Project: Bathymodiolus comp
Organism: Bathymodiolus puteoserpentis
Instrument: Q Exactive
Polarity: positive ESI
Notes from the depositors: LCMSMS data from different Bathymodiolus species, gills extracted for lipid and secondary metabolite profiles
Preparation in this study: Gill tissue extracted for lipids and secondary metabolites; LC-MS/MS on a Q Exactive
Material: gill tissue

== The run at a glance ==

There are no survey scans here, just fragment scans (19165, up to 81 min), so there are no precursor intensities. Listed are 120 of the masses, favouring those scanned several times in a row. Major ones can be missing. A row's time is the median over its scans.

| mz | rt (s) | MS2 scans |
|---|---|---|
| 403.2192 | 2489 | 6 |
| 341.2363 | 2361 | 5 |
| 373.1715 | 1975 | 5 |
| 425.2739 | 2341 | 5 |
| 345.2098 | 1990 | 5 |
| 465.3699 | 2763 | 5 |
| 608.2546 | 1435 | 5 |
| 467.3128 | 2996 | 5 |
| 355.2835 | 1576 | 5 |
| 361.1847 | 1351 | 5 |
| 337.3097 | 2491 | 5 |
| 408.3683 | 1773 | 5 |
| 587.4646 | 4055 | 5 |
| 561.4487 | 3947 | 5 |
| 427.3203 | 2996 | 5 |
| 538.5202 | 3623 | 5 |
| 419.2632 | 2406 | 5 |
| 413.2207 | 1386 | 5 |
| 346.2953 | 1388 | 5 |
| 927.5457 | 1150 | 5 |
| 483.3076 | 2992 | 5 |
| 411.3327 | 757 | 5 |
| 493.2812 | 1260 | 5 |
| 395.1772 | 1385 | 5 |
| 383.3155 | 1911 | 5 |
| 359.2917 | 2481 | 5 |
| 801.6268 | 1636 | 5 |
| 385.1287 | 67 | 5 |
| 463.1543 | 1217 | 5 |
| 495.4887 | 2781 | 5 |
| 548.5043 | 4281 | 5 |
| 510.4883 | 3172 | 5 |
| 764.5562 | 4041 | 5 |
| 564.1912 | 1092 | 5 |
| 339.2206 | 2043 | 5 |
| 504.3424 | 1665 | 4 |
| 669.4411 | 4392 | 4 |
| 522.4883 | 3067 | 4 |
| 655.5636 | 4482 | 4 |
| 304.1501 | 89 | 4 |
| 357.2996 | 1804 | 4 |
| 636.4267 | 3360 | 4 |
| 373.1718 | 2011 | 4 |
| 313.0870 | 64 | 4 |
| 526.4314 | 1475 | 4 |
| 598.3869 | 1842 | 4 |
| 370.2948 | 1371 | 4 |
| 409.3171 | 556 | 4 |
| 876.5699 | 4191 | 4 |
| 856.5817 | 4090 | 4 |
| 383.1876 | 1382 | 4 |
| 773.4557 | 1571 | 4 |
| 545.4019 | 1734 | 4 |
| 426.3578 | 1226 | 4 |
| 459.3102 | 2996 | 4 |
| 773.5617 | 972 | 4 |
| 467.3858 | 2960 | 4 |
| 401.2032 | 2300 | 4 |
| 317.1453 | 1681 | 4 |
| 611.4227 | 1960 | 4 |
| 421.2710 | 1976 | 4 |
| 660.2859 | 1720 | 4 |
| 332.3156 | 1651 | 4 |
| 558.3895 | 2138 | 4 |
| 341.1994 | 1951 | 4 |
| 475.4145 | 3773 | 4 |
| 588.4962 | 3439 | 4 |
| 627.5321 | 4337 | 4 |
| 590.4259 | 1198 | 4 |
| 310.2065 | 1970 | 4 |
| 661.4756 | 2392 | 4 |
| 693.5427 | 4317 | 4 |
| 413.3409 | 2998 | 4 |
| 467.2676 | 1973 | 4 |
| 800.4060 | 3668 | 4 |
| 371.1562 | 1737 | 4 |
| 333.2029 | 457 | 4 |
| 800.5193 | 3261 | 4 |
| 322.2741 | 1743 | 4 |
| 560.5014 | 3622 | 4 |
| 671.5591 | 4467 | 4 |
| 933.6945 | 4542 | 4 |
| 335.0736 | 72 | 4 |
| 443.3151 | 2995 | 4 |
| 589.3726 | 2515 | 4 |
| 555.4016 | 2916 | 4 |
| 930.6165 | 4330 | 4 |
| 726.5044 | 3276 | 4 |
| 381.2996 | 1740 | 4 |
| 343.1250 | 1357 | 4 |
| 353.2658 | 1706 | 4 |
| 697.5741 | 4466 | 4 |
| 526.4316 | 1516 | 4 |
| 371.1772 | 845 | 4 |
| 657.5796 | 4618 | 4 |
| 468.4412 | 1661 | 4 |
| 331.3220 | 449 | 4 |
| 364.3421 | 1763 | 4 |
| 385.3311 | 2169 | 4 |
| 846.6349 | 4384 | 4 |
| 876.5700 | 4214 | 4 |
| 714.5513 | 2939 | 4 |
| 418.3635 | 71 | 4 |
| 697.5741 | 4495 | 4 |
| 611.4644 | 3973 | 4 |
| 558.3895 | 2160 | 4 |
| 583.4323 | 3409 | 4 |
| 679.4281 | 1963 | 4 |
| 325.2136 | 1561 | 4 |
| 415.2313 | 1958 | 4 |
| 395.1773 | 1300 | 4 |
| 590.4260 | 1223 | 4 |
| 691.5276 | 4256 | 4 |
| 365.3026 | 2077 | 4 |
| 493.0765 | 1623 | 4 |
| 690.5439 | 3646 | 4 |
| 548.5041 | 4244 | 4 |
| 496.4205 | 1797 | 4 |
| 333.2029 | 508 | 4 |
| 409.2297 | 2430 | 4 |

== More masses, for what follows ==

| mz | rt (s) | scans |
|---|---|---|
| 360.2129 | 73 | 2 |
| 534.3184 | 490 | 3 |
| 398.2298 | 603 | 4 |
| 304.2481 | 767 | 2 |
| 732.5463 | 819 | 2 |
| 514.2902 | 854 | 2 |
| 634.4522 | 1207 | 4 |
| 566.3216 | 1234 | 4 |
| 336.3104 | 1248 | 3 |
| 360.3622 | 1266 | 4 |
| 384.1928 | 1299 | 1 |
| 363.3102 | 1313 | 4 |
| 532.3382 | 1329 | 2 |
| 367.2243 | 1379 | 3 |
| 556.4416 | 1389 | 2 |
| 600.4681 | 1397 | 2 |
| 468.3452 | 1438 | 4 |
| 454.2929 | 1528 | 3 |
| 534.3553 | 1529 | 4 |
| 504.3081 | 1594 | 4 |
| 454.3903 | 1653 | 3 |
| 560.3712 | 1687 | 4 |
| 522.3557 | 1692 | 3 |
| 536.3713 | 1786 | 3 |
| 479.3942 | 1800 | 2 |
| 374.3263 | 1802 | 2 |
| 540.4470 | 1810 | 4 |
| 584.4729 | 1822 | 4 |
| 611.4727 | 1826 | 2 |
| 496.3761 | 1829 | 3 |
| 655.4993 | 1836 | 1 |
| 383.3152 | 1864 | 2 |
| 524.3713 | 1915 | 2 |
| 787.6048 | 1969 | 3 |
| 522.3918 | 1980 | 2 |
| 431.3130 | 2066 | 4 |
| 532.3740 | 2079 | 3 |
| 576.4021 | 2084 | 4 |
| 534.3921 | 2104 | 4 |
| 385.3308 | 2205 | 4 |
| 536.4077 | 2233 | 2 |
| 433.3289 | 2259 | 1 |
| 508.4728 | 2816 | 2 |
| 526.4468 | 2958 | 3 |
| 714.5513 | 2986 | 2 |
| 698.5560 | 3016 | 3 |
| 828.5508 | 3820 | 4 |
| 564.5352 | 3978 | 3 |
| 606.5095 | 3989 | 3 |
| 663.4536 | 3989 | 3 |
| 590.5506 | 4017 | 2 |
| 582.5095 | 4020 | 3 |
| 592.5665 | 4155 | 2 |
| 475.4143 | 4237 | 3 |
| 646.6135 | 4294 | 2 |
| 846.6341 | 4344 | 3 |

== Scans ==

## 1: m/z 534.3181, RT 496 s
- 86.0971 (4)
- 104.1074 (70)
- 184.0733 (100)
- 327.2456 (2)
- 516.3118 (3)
Likely the lipid PC 18:2 (C26H48NO8P, [M+H]+). (p = 0.88).
Fragment ions:
  184.0733: C5H15NO4P+
  104.1074: C5H14NO+
  86.0971: C5H12N+

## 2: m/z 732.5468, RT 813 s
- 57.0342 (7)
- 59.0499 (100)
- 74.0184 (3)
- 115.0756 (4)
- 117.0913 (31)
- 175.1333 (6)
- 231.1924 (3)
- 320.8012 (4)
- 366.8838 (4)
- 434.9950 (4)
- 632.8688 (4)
C36H74O13, seen as [M+NH4]+; assigned to PPG (12), CC(O)COC(C)COC(C)COC(C)COC(C)COC(C)COC(C)COC(C)COC(C)COC(C)COC(C)COC(C)CO. (p = 0.94). Likely class: Organooxygen compounds.
Fragment ions:
  175.1333: C9H19O3+
  117.0913: C6H13O2+
  115.0756: C6H11O2+
  59.0499: C3H7O+
  57.0342: C3H5O+
Candidates for C36H74O13 [M+NH4]+, with the chance of each:
  0.94 PPG (12), CC(O)COC(C)COC(C)COC(C)COC(C)COC(C)COC(C)COC(C)COC(C)COC(C)COC(C)COC(C)CO
  0.06 other

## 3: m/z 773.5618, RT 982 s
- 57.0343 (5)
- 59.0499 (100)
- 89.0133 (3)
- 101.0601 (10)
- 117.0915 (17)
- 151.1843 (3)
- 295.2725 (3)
[M+H]+ of C39H80O14, probably CC(O)COC(C)COC(C)COC(C)COC(C)COC(C)COC(C)COC(C)COC(C)COC(C)COC(C)COC(C)COC(C)CO. (p = 0.77).
Fragment ions:
  117.0915: C6H13O2+
  101.0601: C5H9O2+
  59.0499: C3H7O+
  57.0343: C3H5O+
Candidates for C39H80O14 [M+H]+, with the chance of each:
  0.77 CC(O)COC(C)COC(C)COC(C)COC(C)COC(C)COC(C)COC(C)COC(C)COC(C)COC(C)COC(C)COC(C)CO
  0.23 other

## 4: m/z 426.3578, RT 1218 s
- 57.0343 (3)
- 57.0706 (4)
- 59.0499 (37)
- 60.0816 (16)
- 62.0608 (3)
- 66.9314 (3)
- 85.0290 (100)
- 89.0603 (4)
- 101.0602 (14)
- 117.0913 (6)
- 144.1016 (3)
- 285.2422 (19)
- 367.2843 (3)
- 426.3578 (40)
Level 3: CAR 18:1 | C25H47NO4 | [M+H]+. The chain is known only by its carbons and double bonds.
Fragment ions:
  426.3578: precursor
  117.0913: C6H13O2+
  101.0602: C5H9O2+
  85.0290: C4H5O2+
  60.0816: C3H10N+
  59.0499: C3H7O+
  57.0706: C4H9+

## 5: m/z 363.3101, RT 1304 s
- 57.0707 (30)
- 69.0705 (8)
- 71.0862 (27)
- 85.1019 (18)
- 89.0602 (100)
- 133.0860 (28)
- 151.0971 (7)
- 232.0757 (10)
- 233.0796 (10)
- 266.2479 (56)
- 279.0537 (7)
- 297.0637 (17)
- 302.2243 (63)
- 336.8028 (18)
Likely 3,6,9,12-Tetraoxatetracosan-1-ol, CCCCCCCCCCCCOCCOCCOCCOCCO or a close isomer (C20H42O5, [M+H]+). (p = 0.71). Likely class: Organooxygen compounds.
Fragment ions:
  151.0971: C6H15O4+
  85.1019: C6H13+
  71.0862: C5H11+
  69.0705: C5H9+
  57.0707: C4H9+
Candidates for C20H42O5 [M+H]+, with the chance of each:
  0.27 3,6,9,12-Tetraoxatetracosan-1-ol, CCCCCCCCCCCCOCCOCCOCCOCCO
  0.73 other

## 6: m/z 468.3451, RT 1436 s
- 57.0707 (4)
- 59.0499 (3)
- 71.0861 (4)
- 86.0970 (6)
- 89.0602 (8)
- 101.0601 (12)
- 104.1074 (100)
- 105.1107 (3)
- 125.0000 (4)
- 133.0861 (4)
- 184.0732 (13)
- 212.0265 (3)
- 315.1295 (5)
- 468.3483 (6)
Likely the lipid LPC O-15:0 (C23H50NO6P, [M+H]+). (p = 0.86).
Fragment ions:
  468.3483: precursor
  184.0732: C5H15NO4P+
  104.1074: C5H14NO+
  101.0601: C5H9O2+
  86.0970: C5H12N+

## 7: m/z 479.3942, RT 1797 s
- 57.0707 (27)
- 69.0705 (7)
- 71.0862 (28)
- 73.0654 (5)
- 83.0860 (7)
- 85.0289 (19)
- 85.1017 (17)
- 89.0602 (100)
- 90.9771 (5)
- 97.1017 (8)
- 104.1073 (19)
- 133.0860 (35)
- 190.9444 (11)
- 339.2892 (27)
Tentatively 3,6,9,12,15,18-Hexaoxadotriacontan-1-ol, CCCCCCCCCCCCCCOCCOCCOCCOCCOCCOCCO or a related isomer (C26H54O7, [M+H]+). (p = 0.63).
Fragment ions:
  97.1017: C7H13+
  85.1017: C6H13+
  85.0289: C4H5O2+
  83.0860: C6H11+
  73.0654: C4H9O+
  71.0862: C5H11+
  69.0705: C5H9+
  57.0707: C4H9+

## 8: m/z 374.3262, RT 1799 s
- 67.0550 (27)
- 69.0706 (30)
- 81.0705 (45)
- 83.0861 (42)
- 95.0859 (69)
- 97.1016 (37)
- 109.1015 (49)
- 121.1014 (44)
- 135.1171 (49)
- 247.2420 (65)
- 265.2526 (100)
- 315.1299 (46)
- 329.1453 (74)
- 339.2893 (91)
Likely the lipid MG 18:1 (C21H40O4, [M+NH4]+). (p = 0.85).
Fragment ions:
  339.2893: C21H39O3+ (loss of H2O + NH3)
  265.2526: C18H33O+
  247.2420: C18H31+
  135.1171: C10H15+
  121.1014: C9H13+
  109.1015: C8H13+
  97.1016: C7H13+
  95.0859: C7H11+
  83.0861: C6H11+
  81.0705: C6H9+
  69.0706: C5H9+
  67.0550: C5H7+

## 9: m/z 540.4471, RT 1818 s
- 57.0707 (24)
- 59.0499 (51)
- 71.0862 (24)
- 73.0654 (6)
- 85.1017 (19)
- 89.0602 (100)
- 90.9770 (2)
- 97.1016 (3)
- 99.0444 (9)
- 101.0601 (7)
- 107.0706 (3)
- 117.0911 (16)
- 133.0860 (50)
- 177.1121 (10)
Tentatively CCCCCCCCCCCCCCOCCOCCOCCOCCOCCOCCOCCO or a related isomer (C28H58O8, [M+NH4]+). (p = 0.52). Likely class: Organooxygen compounds.
Fragment ions:
  117.0911: C6H13O2+
  101.0601: C5H9O2+
  99.0444: C5H7O2+
  85.1017: C6H13+
  73.0654: C4H9O+
  71.0862: C5H11+
  59.0499: C3H7O+
  57.0707: C4H9+
Candidates for C28H58O8 [M+NH4]+, with the chance of each:
  0.29 CCCCCCCCCCCCCCOCCOCCOCCOCCOCCOCCOCCO
  0.17 CCCCCCCCCCCCOCC(C)OCC(C)OCCOCCOCCOCCOCCO
  0.10 CCCCCCCCCCCCCOCC(C)OCCOCCOCCOCCOCCOCCO
  0.44 other

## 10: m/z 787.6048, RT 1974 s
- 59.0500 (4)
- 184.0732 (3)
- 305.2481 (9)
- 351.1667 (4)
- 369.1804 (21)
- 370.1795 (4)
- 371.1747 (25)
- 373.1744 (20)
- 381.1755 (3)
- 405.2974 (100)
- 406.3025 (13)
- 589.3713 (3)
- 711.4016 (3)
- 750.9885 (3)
Tentatively the lipid MG 20:2 (C23H42O4, [2M+Na]+). This ion alone may not settle the call. (p = 0.52).
Fragment ions:
  405.2974: C23H42NaO4+
  305.2481: C20H33O2+
  59.0500: C3H7O+

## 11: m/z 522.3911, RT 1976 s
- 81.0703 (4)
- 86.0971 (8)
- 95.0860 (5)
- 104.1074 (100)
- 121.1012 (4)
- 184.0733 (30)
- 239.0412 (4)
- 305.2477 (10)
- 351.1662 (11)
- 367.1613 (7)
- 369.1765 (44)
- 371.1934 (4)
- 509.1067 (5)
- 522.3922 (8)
Likely the lipid LPC O-19:1 (C27H56NO6P, [M+H]+). (p = 0.90).
Fragment ions:
  522.3922: precursor
  184.0733: C5H15NO4P+
  121.1012: C9H13+
  104.1074: C5H14NO+
  95.0860: C7H11+
  86.0971: C5H12N+
  81.0703: C6H9+

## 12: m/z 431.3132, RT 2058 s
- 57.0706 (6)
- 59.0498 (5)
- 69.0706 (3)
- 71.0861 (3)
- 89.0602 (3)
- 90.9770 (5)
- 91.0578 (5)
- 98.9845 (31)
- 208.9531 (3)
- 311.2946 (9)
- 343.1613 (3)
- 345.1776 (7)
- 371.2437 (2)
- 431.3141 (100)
Tentatively the lipid MG 22:3 (C25H44O4, [M+Na]+). This ion alone may not settle the call. (p = 0.63).
Fragment ions:
  431.3141: precursor
  311.2946: C20H39O2+
  71.0861: C5H11+
  69.0706: C5H9+
  59.0498: C3H7O+
  57.0706: C4H9+

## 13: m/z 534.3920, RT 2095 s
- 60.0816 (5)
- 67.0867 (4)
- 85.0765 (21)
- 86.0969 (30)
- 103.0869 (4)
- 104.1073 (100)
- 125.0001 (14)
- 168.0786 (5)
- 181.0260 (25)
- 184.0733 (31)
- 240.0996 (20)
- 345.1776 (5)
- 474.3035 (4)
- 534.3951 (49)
Tentatively the lipid LPC O-20:2 (C28H56NO6P, [M+H]+). (p = 0.64).
Fragment ions:
  534.3951: precursor
  240.0996: C8H19NO5P+
  184.0733: C5H15NO4P+
  181.0260: C5H10O5P+
  168.0786: C5H15NO3P+
  125.0001: C2H6O4P+
  104.1073: C5H14NO+
  86.0969: C5H12N+
  60.0816: C3H10N+

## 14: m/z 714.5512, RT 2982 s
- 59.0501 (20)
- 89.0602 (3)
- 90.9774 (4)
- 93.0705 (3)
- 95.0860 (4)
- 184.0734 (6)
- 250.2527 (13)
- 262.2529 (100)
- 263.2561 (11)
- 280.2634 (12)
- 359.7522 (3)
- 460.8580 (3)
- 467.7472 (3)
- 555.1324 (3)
Likely the lipid HexCer 34:2;O3 (C40H75NO9, [M+H]+). (p = 0.72).
Fragment ions:
  280.2634: C18H34NO+
  262.2529: C18H32N+
  250.2527: C17H32N+
  59.0501: C3H7O+

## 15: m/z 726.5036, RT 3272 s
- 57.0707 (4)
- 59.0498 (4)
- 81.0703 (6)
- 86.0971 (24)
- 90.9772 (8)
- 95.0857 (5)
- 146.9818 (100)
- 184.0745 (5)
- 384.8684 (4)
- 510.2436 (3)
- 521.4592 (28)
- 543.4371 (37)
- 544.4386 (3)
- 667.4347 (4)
Lipid PC 30:1 (C38H74NO8P, [M+Na]+); chains and positions are not fixed. (p = 0.98).
Fragment ions:
  667.4347: C35H65NaO8P+ (loss of C3H9N)
  521.4592: C33H61O4+
  146.9818: C2H5NaO4P+
  95.0857: C7H11+
  86.0971: C5H12N+
  81.0703: C6H9+
  57.0707: C4H9+

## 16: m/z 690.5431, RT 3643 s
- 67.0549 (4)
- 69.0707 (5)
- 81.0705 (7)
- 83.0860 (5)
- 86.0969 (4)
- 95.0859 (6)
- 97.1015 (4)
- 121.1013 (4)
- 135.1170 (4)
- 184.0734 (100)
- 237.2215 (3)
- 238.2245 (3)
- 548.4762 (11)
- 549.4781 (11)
Lipid: PC O-30:1 (C38H76NO7P, [M+H]+). Sum composition; the individual chains are not resolved.
Fragment ions:
  549.4781: C34H63NO4+•
  184.0734: C5H15NO4P+
  135.1170: C10H15+
  121.1013: C9H13+
  97.1015: C7H13+
  95.0859: C7H11+
  83.0860: C6H11+
  81.0705: C6H9+
  69.0707: C5H9+

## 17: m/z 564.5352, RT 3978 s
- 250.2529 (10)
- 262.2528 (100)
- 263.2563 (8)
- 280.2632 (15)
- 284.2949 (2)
Tentatively the lipid Cer 36:2;O2 (C36H69NO3, [M+H]+). (p = 0.64).
Fragment ions:
  262.2528: C18H32N+
  250.2529: C17H32N+

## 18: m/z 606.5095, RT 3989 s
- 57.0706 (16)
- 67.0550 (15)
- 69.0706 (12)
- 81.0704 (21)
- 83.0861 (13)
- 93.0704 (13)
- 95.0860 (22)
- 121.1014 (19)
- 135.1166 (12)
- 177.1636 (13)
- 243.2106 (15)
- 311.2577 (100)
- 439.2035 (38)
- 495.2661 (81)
[M+NH4]+ of DG 16:1_18:3, C37H64O5 (rule-based lipid annotation).
Fragment ions:
  243.2106: C18H27+
  177.1636: C13H21+
  135.1166: C10H15+
  121.1014: C9H13+
  95.0860: C7H11+
  93.0704: C7H9+
  83.0861: C6H11+
  81.0704: C6H9+
  69.0706: C5H9+
  67.0550: C5H7+
  57.0706: C4H9+

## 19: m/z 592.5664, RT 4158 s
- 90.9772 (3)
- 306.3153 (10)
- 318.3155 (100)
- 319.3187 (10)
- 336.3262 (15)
Tentatively the lipid Cer 38:2;O2 (C38H73NO3, [M+H]+). (p = 0.62).
Fragment ions:
  336.3262: C22H42NO+
  318.3155: C22H40N+

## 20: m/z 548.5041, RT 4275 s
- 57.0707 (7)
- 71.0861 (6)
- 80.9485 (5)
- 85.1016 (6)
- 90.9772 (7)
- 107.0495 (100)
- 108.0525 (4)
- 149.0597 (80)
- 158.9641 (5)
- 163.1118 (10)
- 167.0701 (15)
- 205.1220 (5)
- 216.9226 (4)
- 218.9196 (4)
Likely Irganox 1076, CCCCCCCCCCCCCCCCCCOC(=O)CCc1cc(C(C)(C)C)c(O)c(C(C)(C)C)c1 or a close isomer (C35H62O3, [M+NH4]+). (p = 0.83).
Fragment ions:
  205.1220: C13H17O2+
  167.0701: C9H11O3+
  163.1118: C11H15O+
  149.0597: C9H9O2+
  107.0495: C7H7O+
  85.1016: C6H13+
  71.0861: C5H11+
  57.0707: C4H9+

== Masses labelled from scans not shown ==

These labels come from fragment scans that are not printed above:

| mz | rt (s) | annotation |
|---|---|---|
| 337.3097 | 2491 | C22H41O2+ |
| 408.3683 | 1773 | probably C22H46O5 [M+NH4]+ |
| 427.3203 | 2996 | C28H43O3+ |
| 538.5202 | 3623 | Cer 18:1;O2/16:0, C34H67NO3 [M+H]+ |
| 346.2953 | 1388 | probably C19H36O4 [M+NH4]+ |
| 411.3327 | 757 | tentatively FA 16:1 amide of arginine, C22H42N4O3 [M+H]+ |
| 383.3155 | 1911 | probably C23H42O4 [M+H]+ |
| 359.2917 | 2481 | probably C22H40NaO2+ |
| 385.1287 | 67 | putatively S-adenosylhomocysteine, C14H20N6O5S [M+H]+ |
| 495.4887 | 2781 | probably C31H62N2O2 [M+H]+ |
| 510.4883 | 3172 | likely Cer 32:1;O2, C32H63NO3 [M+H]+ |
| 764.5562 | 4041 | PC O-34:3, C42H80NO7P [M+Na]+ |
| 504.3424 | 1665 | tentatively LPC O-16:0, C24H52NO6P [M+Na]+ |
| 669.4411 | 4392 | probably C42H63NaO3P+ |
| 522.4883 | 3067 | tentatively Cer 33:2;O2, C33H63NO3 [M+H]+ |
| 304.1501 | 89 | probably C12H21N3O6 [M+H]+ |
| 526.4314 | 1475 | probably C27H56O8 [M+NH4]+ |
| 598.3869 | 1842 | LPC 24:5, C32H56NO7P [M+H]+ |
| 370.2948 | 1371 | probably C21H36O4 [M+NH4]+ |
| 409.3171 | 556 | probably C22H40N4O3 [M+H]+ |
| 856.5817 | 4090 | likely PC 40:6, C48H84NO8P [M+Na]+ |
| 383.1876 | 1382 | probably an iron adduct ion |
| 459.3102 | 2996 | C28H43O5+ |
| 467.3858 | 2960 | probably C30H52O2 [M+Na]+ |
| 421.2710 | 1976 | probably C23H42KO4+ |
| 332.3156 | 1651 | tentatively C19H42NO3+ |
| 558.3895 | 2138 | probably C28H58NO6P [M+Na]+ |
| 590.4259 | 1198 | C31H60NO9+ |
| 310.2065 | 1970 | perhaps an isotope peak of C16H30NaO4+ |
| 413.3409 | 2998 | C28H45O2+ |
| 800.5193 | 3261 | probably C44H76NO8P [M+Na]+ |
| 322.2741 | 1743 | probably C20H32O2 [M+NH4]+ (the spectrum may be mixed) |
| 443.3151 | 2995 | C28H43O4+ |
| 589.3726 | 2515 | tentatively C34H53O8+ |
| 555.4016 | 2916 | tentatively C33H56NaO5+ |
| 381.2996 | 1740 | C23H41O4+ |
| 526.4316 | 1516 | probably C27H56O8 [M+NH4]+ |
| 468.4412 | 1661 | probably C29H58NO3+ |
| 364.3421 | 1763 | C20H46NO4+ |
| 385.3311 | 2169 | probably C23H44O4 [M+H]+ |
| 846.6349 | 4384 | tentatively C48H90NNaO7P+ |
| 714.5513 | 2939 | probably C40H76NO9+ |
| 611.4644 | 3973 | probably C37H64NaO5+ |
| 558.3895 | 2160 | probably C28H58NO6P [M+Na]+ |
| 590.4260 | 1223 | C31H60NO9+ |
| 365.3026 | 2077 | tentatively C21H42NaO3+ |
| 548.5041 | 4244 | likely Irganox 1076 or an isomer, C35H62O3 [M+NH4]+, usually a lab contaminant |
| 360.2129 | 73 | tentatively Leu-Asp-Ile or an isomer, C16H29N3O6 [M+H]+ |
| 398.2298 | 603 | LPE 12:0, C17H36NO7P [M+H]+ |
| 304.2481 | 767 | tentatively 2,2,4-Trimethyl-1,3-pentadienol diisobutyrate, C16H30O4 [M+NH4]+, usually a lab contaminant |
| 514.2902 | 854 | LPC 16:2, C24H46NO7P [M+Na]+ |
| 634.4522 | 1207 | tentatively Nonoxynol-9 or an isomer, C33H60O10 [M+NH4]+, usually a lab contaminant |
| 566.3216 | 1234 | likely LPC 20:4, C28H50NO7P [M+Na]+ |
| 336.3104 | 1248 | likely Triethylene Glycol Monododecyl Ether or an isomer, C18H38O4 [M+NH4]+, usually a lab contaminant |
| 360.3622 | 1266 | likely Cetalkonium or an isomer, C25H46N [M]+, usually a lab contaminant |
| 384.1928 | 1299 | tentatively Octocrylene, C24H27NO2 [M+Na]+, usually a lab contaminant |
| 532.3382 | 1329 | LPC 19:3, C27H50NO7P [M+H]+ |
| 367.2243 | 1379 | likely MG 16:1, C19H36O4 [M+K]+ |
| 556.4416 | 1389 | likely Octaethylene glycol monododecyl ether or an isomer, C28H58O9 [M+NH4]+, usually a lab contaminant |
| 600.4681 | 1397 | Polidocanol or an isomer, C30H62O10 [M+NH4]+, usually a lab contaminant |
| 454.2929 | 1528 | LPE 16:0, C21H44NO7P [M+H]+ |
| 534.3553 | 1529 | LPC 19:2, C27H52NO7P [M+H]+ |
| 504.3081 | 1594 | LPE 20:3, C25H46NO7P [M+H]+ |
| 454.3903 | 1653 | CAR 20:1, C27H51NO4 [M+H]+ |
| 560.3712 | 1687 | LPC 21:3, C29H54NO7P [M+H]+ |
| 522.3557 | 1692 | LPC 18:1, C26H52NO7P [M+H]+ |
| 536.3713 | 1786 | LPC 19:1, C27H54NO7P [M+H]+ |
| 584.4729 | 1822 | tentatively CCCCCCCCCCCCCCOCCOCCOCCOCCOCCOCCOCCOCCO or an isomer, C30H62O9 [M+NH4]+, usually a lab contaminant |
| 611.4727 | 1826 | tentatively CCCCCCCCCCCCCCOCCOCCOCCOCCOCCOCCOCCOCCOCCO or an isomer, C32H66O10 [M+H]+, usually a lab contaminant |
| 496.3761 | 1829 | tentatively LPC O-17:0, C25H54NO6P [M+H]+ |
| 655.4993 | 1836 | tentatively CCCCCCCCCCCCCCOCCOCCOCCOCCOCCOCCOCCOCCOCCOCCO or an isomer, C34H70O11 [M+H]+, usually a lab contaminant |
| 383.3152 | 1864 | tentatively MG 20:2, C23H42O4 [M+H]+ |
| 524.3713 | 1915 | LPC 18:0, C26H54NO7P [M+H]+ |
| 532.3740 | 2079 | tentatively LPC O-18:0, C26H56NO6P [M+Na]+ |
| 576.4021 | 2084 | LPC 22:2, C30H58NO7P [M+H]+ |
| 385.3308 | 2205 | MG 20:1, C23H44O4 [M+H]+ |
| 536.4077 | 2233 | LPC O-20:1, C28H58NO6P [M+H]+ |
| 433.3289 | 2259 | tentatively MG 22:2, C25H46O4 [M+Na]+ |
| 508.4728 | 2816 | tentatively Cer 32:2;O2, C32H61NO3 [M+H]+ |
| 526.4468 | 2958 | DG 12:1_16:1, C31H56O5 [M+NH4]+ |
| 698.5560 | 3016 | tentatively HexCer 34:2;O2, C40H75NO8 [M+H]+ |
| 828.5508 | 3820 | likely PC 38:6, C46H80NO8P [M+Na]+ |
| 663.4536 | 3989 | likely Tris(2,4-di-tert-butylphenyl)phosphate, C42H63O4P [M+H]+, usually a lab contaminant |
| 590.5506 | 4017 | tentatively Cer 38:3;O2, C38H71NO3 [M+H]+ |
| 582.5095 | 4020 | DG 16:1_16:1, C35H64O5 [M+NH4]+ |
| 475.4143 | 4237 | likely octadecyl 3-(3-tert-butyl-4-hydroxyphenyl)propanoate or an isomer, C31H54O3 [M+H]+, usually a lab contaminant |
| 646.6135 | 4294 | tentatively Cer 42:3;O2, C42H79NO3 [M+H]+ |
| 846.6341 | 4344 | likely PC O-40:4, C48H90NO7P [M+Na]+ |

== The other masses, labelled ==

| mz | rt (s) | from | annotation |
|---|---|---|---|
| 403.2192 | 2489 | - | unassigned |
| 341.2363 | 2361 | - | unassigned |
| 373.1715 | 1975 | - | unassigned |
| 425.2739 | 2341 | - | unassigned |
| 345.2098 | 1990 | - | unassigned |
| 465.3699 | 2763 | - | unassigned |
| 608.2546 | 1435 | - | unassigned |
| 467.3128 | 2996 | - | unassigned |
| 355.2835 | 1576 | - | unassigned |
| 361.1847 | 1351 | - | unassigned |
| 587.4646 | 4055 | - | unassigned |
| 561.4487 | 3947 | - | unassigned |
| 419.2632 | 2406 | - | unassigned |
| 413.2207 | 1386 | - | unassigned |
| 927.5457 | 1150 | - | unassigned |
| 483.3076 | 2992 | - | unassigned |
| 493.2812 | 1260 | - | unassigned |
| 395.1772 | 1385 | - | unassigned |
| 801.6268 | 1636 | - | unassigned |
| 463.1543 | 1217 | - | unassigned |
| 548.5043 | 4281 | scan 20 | likely Irganox 1076 or an isomer, C35H62O3 [M+NH4]+, usually a lab contaminant |
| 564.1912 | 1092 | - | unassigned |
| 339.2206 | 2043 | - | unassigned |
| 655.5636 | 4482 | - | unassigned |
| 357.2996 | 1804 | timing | probably [M+H]+ of the molecule that gives 374.3263 (likely MG 18:1) |
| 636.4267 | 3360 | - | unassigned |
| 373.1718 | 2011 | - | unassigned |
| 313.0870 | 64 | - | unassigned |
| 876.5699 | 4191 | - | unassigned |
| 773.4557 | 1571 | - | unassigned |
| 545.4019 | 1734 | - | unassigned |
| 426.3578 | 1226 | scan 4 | CAR 18:1, C25H47NO4 [M+H]+ |
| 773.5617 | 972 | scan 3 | likely CC(O)COC(C)COC(C)COC(C)COC(C)COC(C)COC(C)COC(C)COC(C)COC(C)COC(C)COC(C)COC(C)CO, C39H80O14 [M+H]+, usually a lab contaminant |
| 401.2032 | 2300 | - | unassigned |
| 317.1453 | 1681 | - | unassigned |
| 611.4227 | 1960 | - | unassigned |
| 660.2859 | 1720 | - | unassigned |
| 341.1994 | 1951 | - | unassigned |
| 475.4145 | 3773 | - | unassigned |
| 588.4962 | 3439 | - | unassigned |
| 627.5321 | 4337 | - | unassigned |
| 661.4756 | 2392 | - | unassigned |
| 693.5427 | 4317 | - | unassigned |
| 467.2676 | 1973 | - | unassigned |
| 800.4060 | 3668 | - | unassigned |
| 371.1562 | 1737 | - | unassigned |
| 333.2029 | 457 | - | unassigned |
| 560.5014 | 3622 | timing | probably [M+Na]+ of the molecule that gives 538.5202 (Cer 18:1;O2/16:0) |
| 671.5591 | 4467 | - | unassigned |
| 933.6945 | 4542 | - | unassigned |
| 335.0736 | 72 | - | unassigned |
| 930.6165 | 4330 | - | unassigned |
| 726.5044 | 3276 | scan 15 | PC 30:1, C38H74NO8P [M+Na]+ |
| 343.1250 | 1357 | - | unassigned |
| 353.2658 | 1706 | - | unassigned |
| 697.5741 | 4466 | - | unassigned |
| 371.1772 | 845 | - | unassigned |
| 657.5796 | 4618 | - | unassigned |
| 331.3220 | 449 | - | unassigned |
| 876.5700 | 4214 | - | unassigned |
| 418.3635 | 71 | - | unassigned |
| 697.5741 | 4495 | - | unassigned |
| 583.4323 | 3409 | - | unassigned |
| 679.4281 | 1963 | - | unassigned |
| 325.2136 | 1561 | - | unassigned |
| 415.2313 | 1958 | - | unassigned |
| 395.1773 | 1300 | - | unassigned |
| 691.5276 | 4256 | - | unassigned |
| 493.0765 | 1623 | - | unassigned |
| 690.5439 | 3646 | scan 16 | PC O-30:1, C38H76NO7P [M+H]+ |
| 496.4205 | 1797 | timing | probably [M+NH4]+ of the molecule that gives 479.3942 (tentatively 3,6,9,12,15,18-Hexaoxadotriacontan-1-ol or an isomer), usually a lab contaminant |
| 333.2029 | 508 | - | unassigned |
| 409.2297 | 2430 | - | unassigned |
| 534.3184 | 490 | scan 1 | likely PC 18:2, C26H48NO8P [M+H]+ |
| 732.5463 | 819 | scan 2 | PPG (12), C36H74O13 [M+NH4]+, usually a lab contaminant |
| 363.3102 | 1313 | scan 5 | likely 3,6,9,12-Tetraoxatetracosan-1-ol or an isomer, C20H42O5 [M+H]+, usually a lab contaminant |
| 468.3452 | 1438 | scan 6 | likely LPC O-15:0, C23H50NO6P [M+H]+ |
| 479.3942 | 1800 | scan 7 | tentatively 3,6,9,12,15,18-Hexaoxadotriacontan-1-ol or an isomer, C26H54O7 [M+H]+, usually a lab contaminant |
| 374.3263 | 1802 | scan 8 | likely MG 18:1, C21H40O4 [M+NH4]+ |
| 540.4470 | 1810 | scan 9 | tentatively CCCCCCCCCCCCCCOCCOCCOCCOCCOCCOCCOCCO or an isomer, C28H58O8 [M+NH4]+, usually a lab contaminant |
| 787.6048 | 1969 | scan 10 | tentatively MG 20:2, C23H42O4 [2M+Na]+ |
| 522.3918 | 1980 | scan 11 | likely LPC O-19:1, C27H56NO6P [M+H]+ |
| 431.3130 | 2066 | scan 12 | tentatively MG 22:3, C25H44O4 [M+Na]+ |
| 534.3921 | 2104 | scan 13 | tentatively LPC O-20:2, C28H56NO6P [M+H]+ |
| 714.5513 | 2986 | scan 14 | likely HexCer 34:2;O3, C40H75NO9 [M+H]+ |
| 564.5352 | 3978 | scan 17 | tentatively Cer 36:2;O2, C36H69NO3 [M+H]+ |
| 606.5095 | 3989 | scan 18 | DG 16:1_18:3, C37H64O5 [M+NH4]+ |
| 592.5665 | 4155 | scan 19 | tentatively Cer 38:2;O2, C38H73NO3 [M+H]+ |

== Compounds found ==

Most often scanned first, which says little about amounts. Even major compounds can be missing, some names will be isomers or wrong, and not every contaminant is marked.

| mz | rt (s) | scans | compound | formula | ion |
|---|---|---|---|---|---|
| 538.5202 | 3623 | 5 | Cer 18:1;O2/16:0 | C34H67NO3 | [M+H]+ |
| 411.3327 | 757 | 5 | tentatively FA 16:1 amide of arginine | C22H42N4O3 | [M+H]+ |
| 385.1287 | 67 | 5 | putatively S-adenosylhomocysteine | C14H20N6O5S | [M+H]+ |
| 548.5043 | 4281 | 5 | likely Irganox 1076 or an isomer, usually a lab contaminant | C35H62O3 | [M+NH4]+ |
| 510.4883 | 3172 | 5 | likely Cer 32:1;O2 | C32H63NO3 | [M+H]+ |
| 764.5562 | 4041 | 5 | PC O-34:3 | C42H80NO7P | [M+Na]+ |
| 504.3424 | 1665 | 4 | tentatively LPC O-16:0 | C24H52NO6P | [M+Na]+ |
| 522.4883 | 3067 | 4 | tentatively Cer 33:2;O2 | C33H63NO3 | [M+H]+ |
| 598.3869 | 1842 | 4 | LPC 24:5 | C32H56NO7P | [M+H]+ |
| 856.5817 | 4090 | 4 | likely PC 40:6 | C48H84NO8P | [M+Na]+ |
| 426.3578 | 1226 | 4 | CAR 18:1 | C25H47NO4 | [M+H]+ |
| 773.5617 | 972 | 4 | likely CC(O)COC(C)COC(C)COC(C)COC(C)COC(C)COC(C)COC(C)COC(C)COC(C)COC(C)COC(C)COC(C)CO, usually a lab contaminant | C39H80O14 | [M+H]+ |
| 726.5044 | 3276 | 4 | PC 30:1 | C38H74NO8P | [M+Na]+ |
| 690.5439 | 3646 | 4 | PC O-30:1 | C38H76NO7P | [M+H]+ |
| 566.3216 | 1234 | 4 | likely LPC 20:4 | C28H50NO7P | [M+Na]+ |
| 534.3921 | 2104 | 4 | tentatively LPC O-20:2 | C28H56NO6P | [M+H]+ |
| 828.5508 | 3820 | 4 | likely PC 38:6 | C46H80NO8P | [M+Na]+ |
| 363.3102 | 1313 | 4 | likely 3,6,9,12-Tetraoxatetracosan-1-ol or an isomer, usually a lab contaminant | C20H42O5 | [M+H]+ |
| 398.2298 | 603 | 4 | LPE 12:0 | C17H36NO7P | [M+H]+ |
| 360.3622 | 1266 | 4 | likely Cetalkonium or an isomer, usually a lab contaminant | C25H46N | [M]+ |
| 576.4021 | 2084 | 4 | LPC 22:2 | C30H58NO7P | [M+H]+ |
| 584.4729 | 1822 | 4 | tentatively CCCCCCCCCCCCCCOCCOCCOCCOCCOCCOCCOCCOCCO or an isomer, usually a lab contaminant | C30H62O9 | [M+NH4]+ |
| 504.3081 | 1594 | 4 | LPE 20:3 | C25H46NO7P | [M+H]+ |
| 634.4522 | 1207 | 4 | tentatively Nonoxynol-9 or an isomer, usually a lab contaminant | C33H60O10 | [M+NH4]+ |
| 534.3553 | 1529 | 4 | LPC 19:2 | C27H52NO7P | [M+H]+ |
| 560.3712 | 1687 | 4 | LPC 21:3 | C29H54NO7P | [M+H]+ |
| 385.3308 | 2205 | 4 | MG 20:1 | C23H44O4 | [M+H]+ |
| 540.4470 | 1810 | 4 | tentatively CCCCCCCCCCCCCCOCCOCCOCCOCCOCCOCCOCCO or an isomer, usually a lab contaminant | C28H58O8 | [M+NH4]+ |
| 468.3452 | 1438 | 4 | likely LPC O-15:0 | C23H50NO6P | [M+H]+ |
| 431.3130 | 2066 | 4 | tentatively MG 22:3 | C25H44O4 | [M+Na]+ |
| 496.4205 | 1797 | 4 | tentatively 3,6,9,12,15,18-Hexaoxadotriacontan-1-ol or an isomer, usually a lab contaminant | C26H54O7 | probably [M+NH4]+ |
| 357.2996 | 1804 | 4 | likely MG 18:1 | C21H40O4 | probably [M+H]+ |
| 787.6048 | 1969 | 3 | tentatively MG 20:2 | C23H42O4 | [2M+Na]+ |
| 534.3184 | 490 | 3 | likely PC 18:2 | C26H48NO8P | [M+H]+ |
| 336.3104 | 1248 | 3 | likely Triethylene Glycol Monododecyl Ether or an isomer, usually a lab contaminant | C18H38O4 | [M+NH4]+ |
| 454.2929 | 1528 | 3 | LPE 16:0 | C21H44NO7P | [M+H]+ |
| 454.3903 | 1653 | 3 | CAR 20:1 | C27H51NO4 | [M+H]+ |
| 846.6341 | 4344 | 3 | likely PC O-40:4 | C48H90NO7P | [M+Na]+ |
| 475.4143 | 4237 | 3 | likely octadecyl 3-(3-tert-butyl-4-hydroxyphenyl)propanoate or an isomer, usually a lab contaminant | C31H54O3 | [M+H]+ |
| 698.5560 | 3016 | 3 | tentatively HexCer 34:2;O2 | C40H75NO8 | [M+H]+ |
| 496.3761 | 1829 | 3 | tentatively LPC O-17:0 | C25H54NO6P | [M+H]+ |
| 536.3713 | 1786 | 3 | LPC 19:1 | C27H54NO7P | [M+H]+ |
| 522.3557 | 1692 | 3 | LPC 18:1 | C26H52NO7P | [M+H]+ |
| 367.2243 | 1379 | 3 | likely MG 16:1 | C19H36O4 | [M+K]+ |
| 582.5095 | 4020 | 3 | DG 16:1_16:1 | C35H64O5 | [M+NH4]+ |
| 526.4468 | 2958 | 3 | DG 12:1_16:1 | C31H56O5 | [M+NH4]+ |
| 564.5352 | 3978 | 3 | tentatively Cer 36:2;O2 | C36H69NO3 | [M+H]+ |
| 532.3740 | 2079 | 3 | tentatively LPC O-18:0 | C26H56NO6P | [M+Na]+ |
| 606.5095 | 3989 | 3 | DG 16:1_18:3 | C37H64O5 | [M+NH4]+ |
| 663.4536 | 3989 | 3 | likely Tris(2,4-di-tert-butylphenyl)phosphate, usually a lab contaminant | C42H63O4P | [M+H]+ |
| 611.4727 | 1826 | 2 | tentatively CCCCCCCCCCCCCCOCCOCCOCCOCCOCCOCCOCCOCCOCCO or an isomer, usually a lab contaminant | C32H66O10 | [M+H]+ |
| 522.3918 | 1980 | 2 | likely LPC O-19:1 | C27H56NO6P | [M+H]+ |
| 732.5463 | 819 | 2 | PPG (12), usually a lab contaminant | C36H74O13 | [M+NH4]+ |
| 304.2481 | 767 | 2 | tentatively 2,2,4-Trimethyl-1,3-pentadienol diisobutyrate, usually a lab contaminant | C16H30O4 | [M+NH4]+ |
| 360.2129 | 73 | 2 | tentatively Leu-Asp-Ile or an isomer | C16H29N3O6 | [M+H]+ |
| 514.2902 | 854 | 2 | LPC 16:2 | C24H46NO7P | [M+Na]+ |
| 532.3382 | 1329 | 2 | LPC 19:3 | C27H50NO7P | [M+H]+ |
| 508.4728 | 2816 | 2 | tentatively Cer 32:2;O2 | C32H61NO3 | [M+H]+ |
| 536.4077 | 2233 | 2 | LPC O-20:1 | C28H58NO6P | [M+H]+ |
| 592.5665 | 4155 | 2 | tentatively Cer 38:2;O2 | C38H73NO3 | [M+H]+ |
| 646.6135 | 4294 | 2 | tentatively Cer 42:3;O2 | C42H79NO3 | [M+H]+ |
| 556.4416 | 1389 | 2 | likely Octaethylene glycol monododecyl ether or an isomer, usually a lab contaminant | C28H58O9 | [M+NH4]+ |
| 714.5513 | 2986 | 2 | likely HexCer 34:2;O3 | C40H75NO9 | [M+H]+ |
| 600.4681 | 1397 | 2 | Polidocanol or an isomer, usually a lab contaminant | C30H62O10 | [M+NH4]+ |
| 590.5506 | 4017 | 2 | tentatively Cer 38:3;O2 | C38H71NO3 | [M+H]+ |
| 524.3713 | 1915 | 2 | LPC 18:0 | C26H54NO7P | [M+H]+ |
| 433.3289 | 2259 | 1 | tentatively MG 22:2 | C25H46O4 | [M+Na]+ |
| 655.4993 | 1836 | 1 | tentatively CCCCCCCCCCCCCCOCCOCCOCCOCCOCCOCCOCCOCCOCCOCCO or an isomer, usually a lab contaminant | C34H70O11 | [M+H]+ |
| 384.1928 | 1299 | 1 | tentatively Octocrylene, usually a lab contaminant | C24H27NO2 | [M+Na]+ |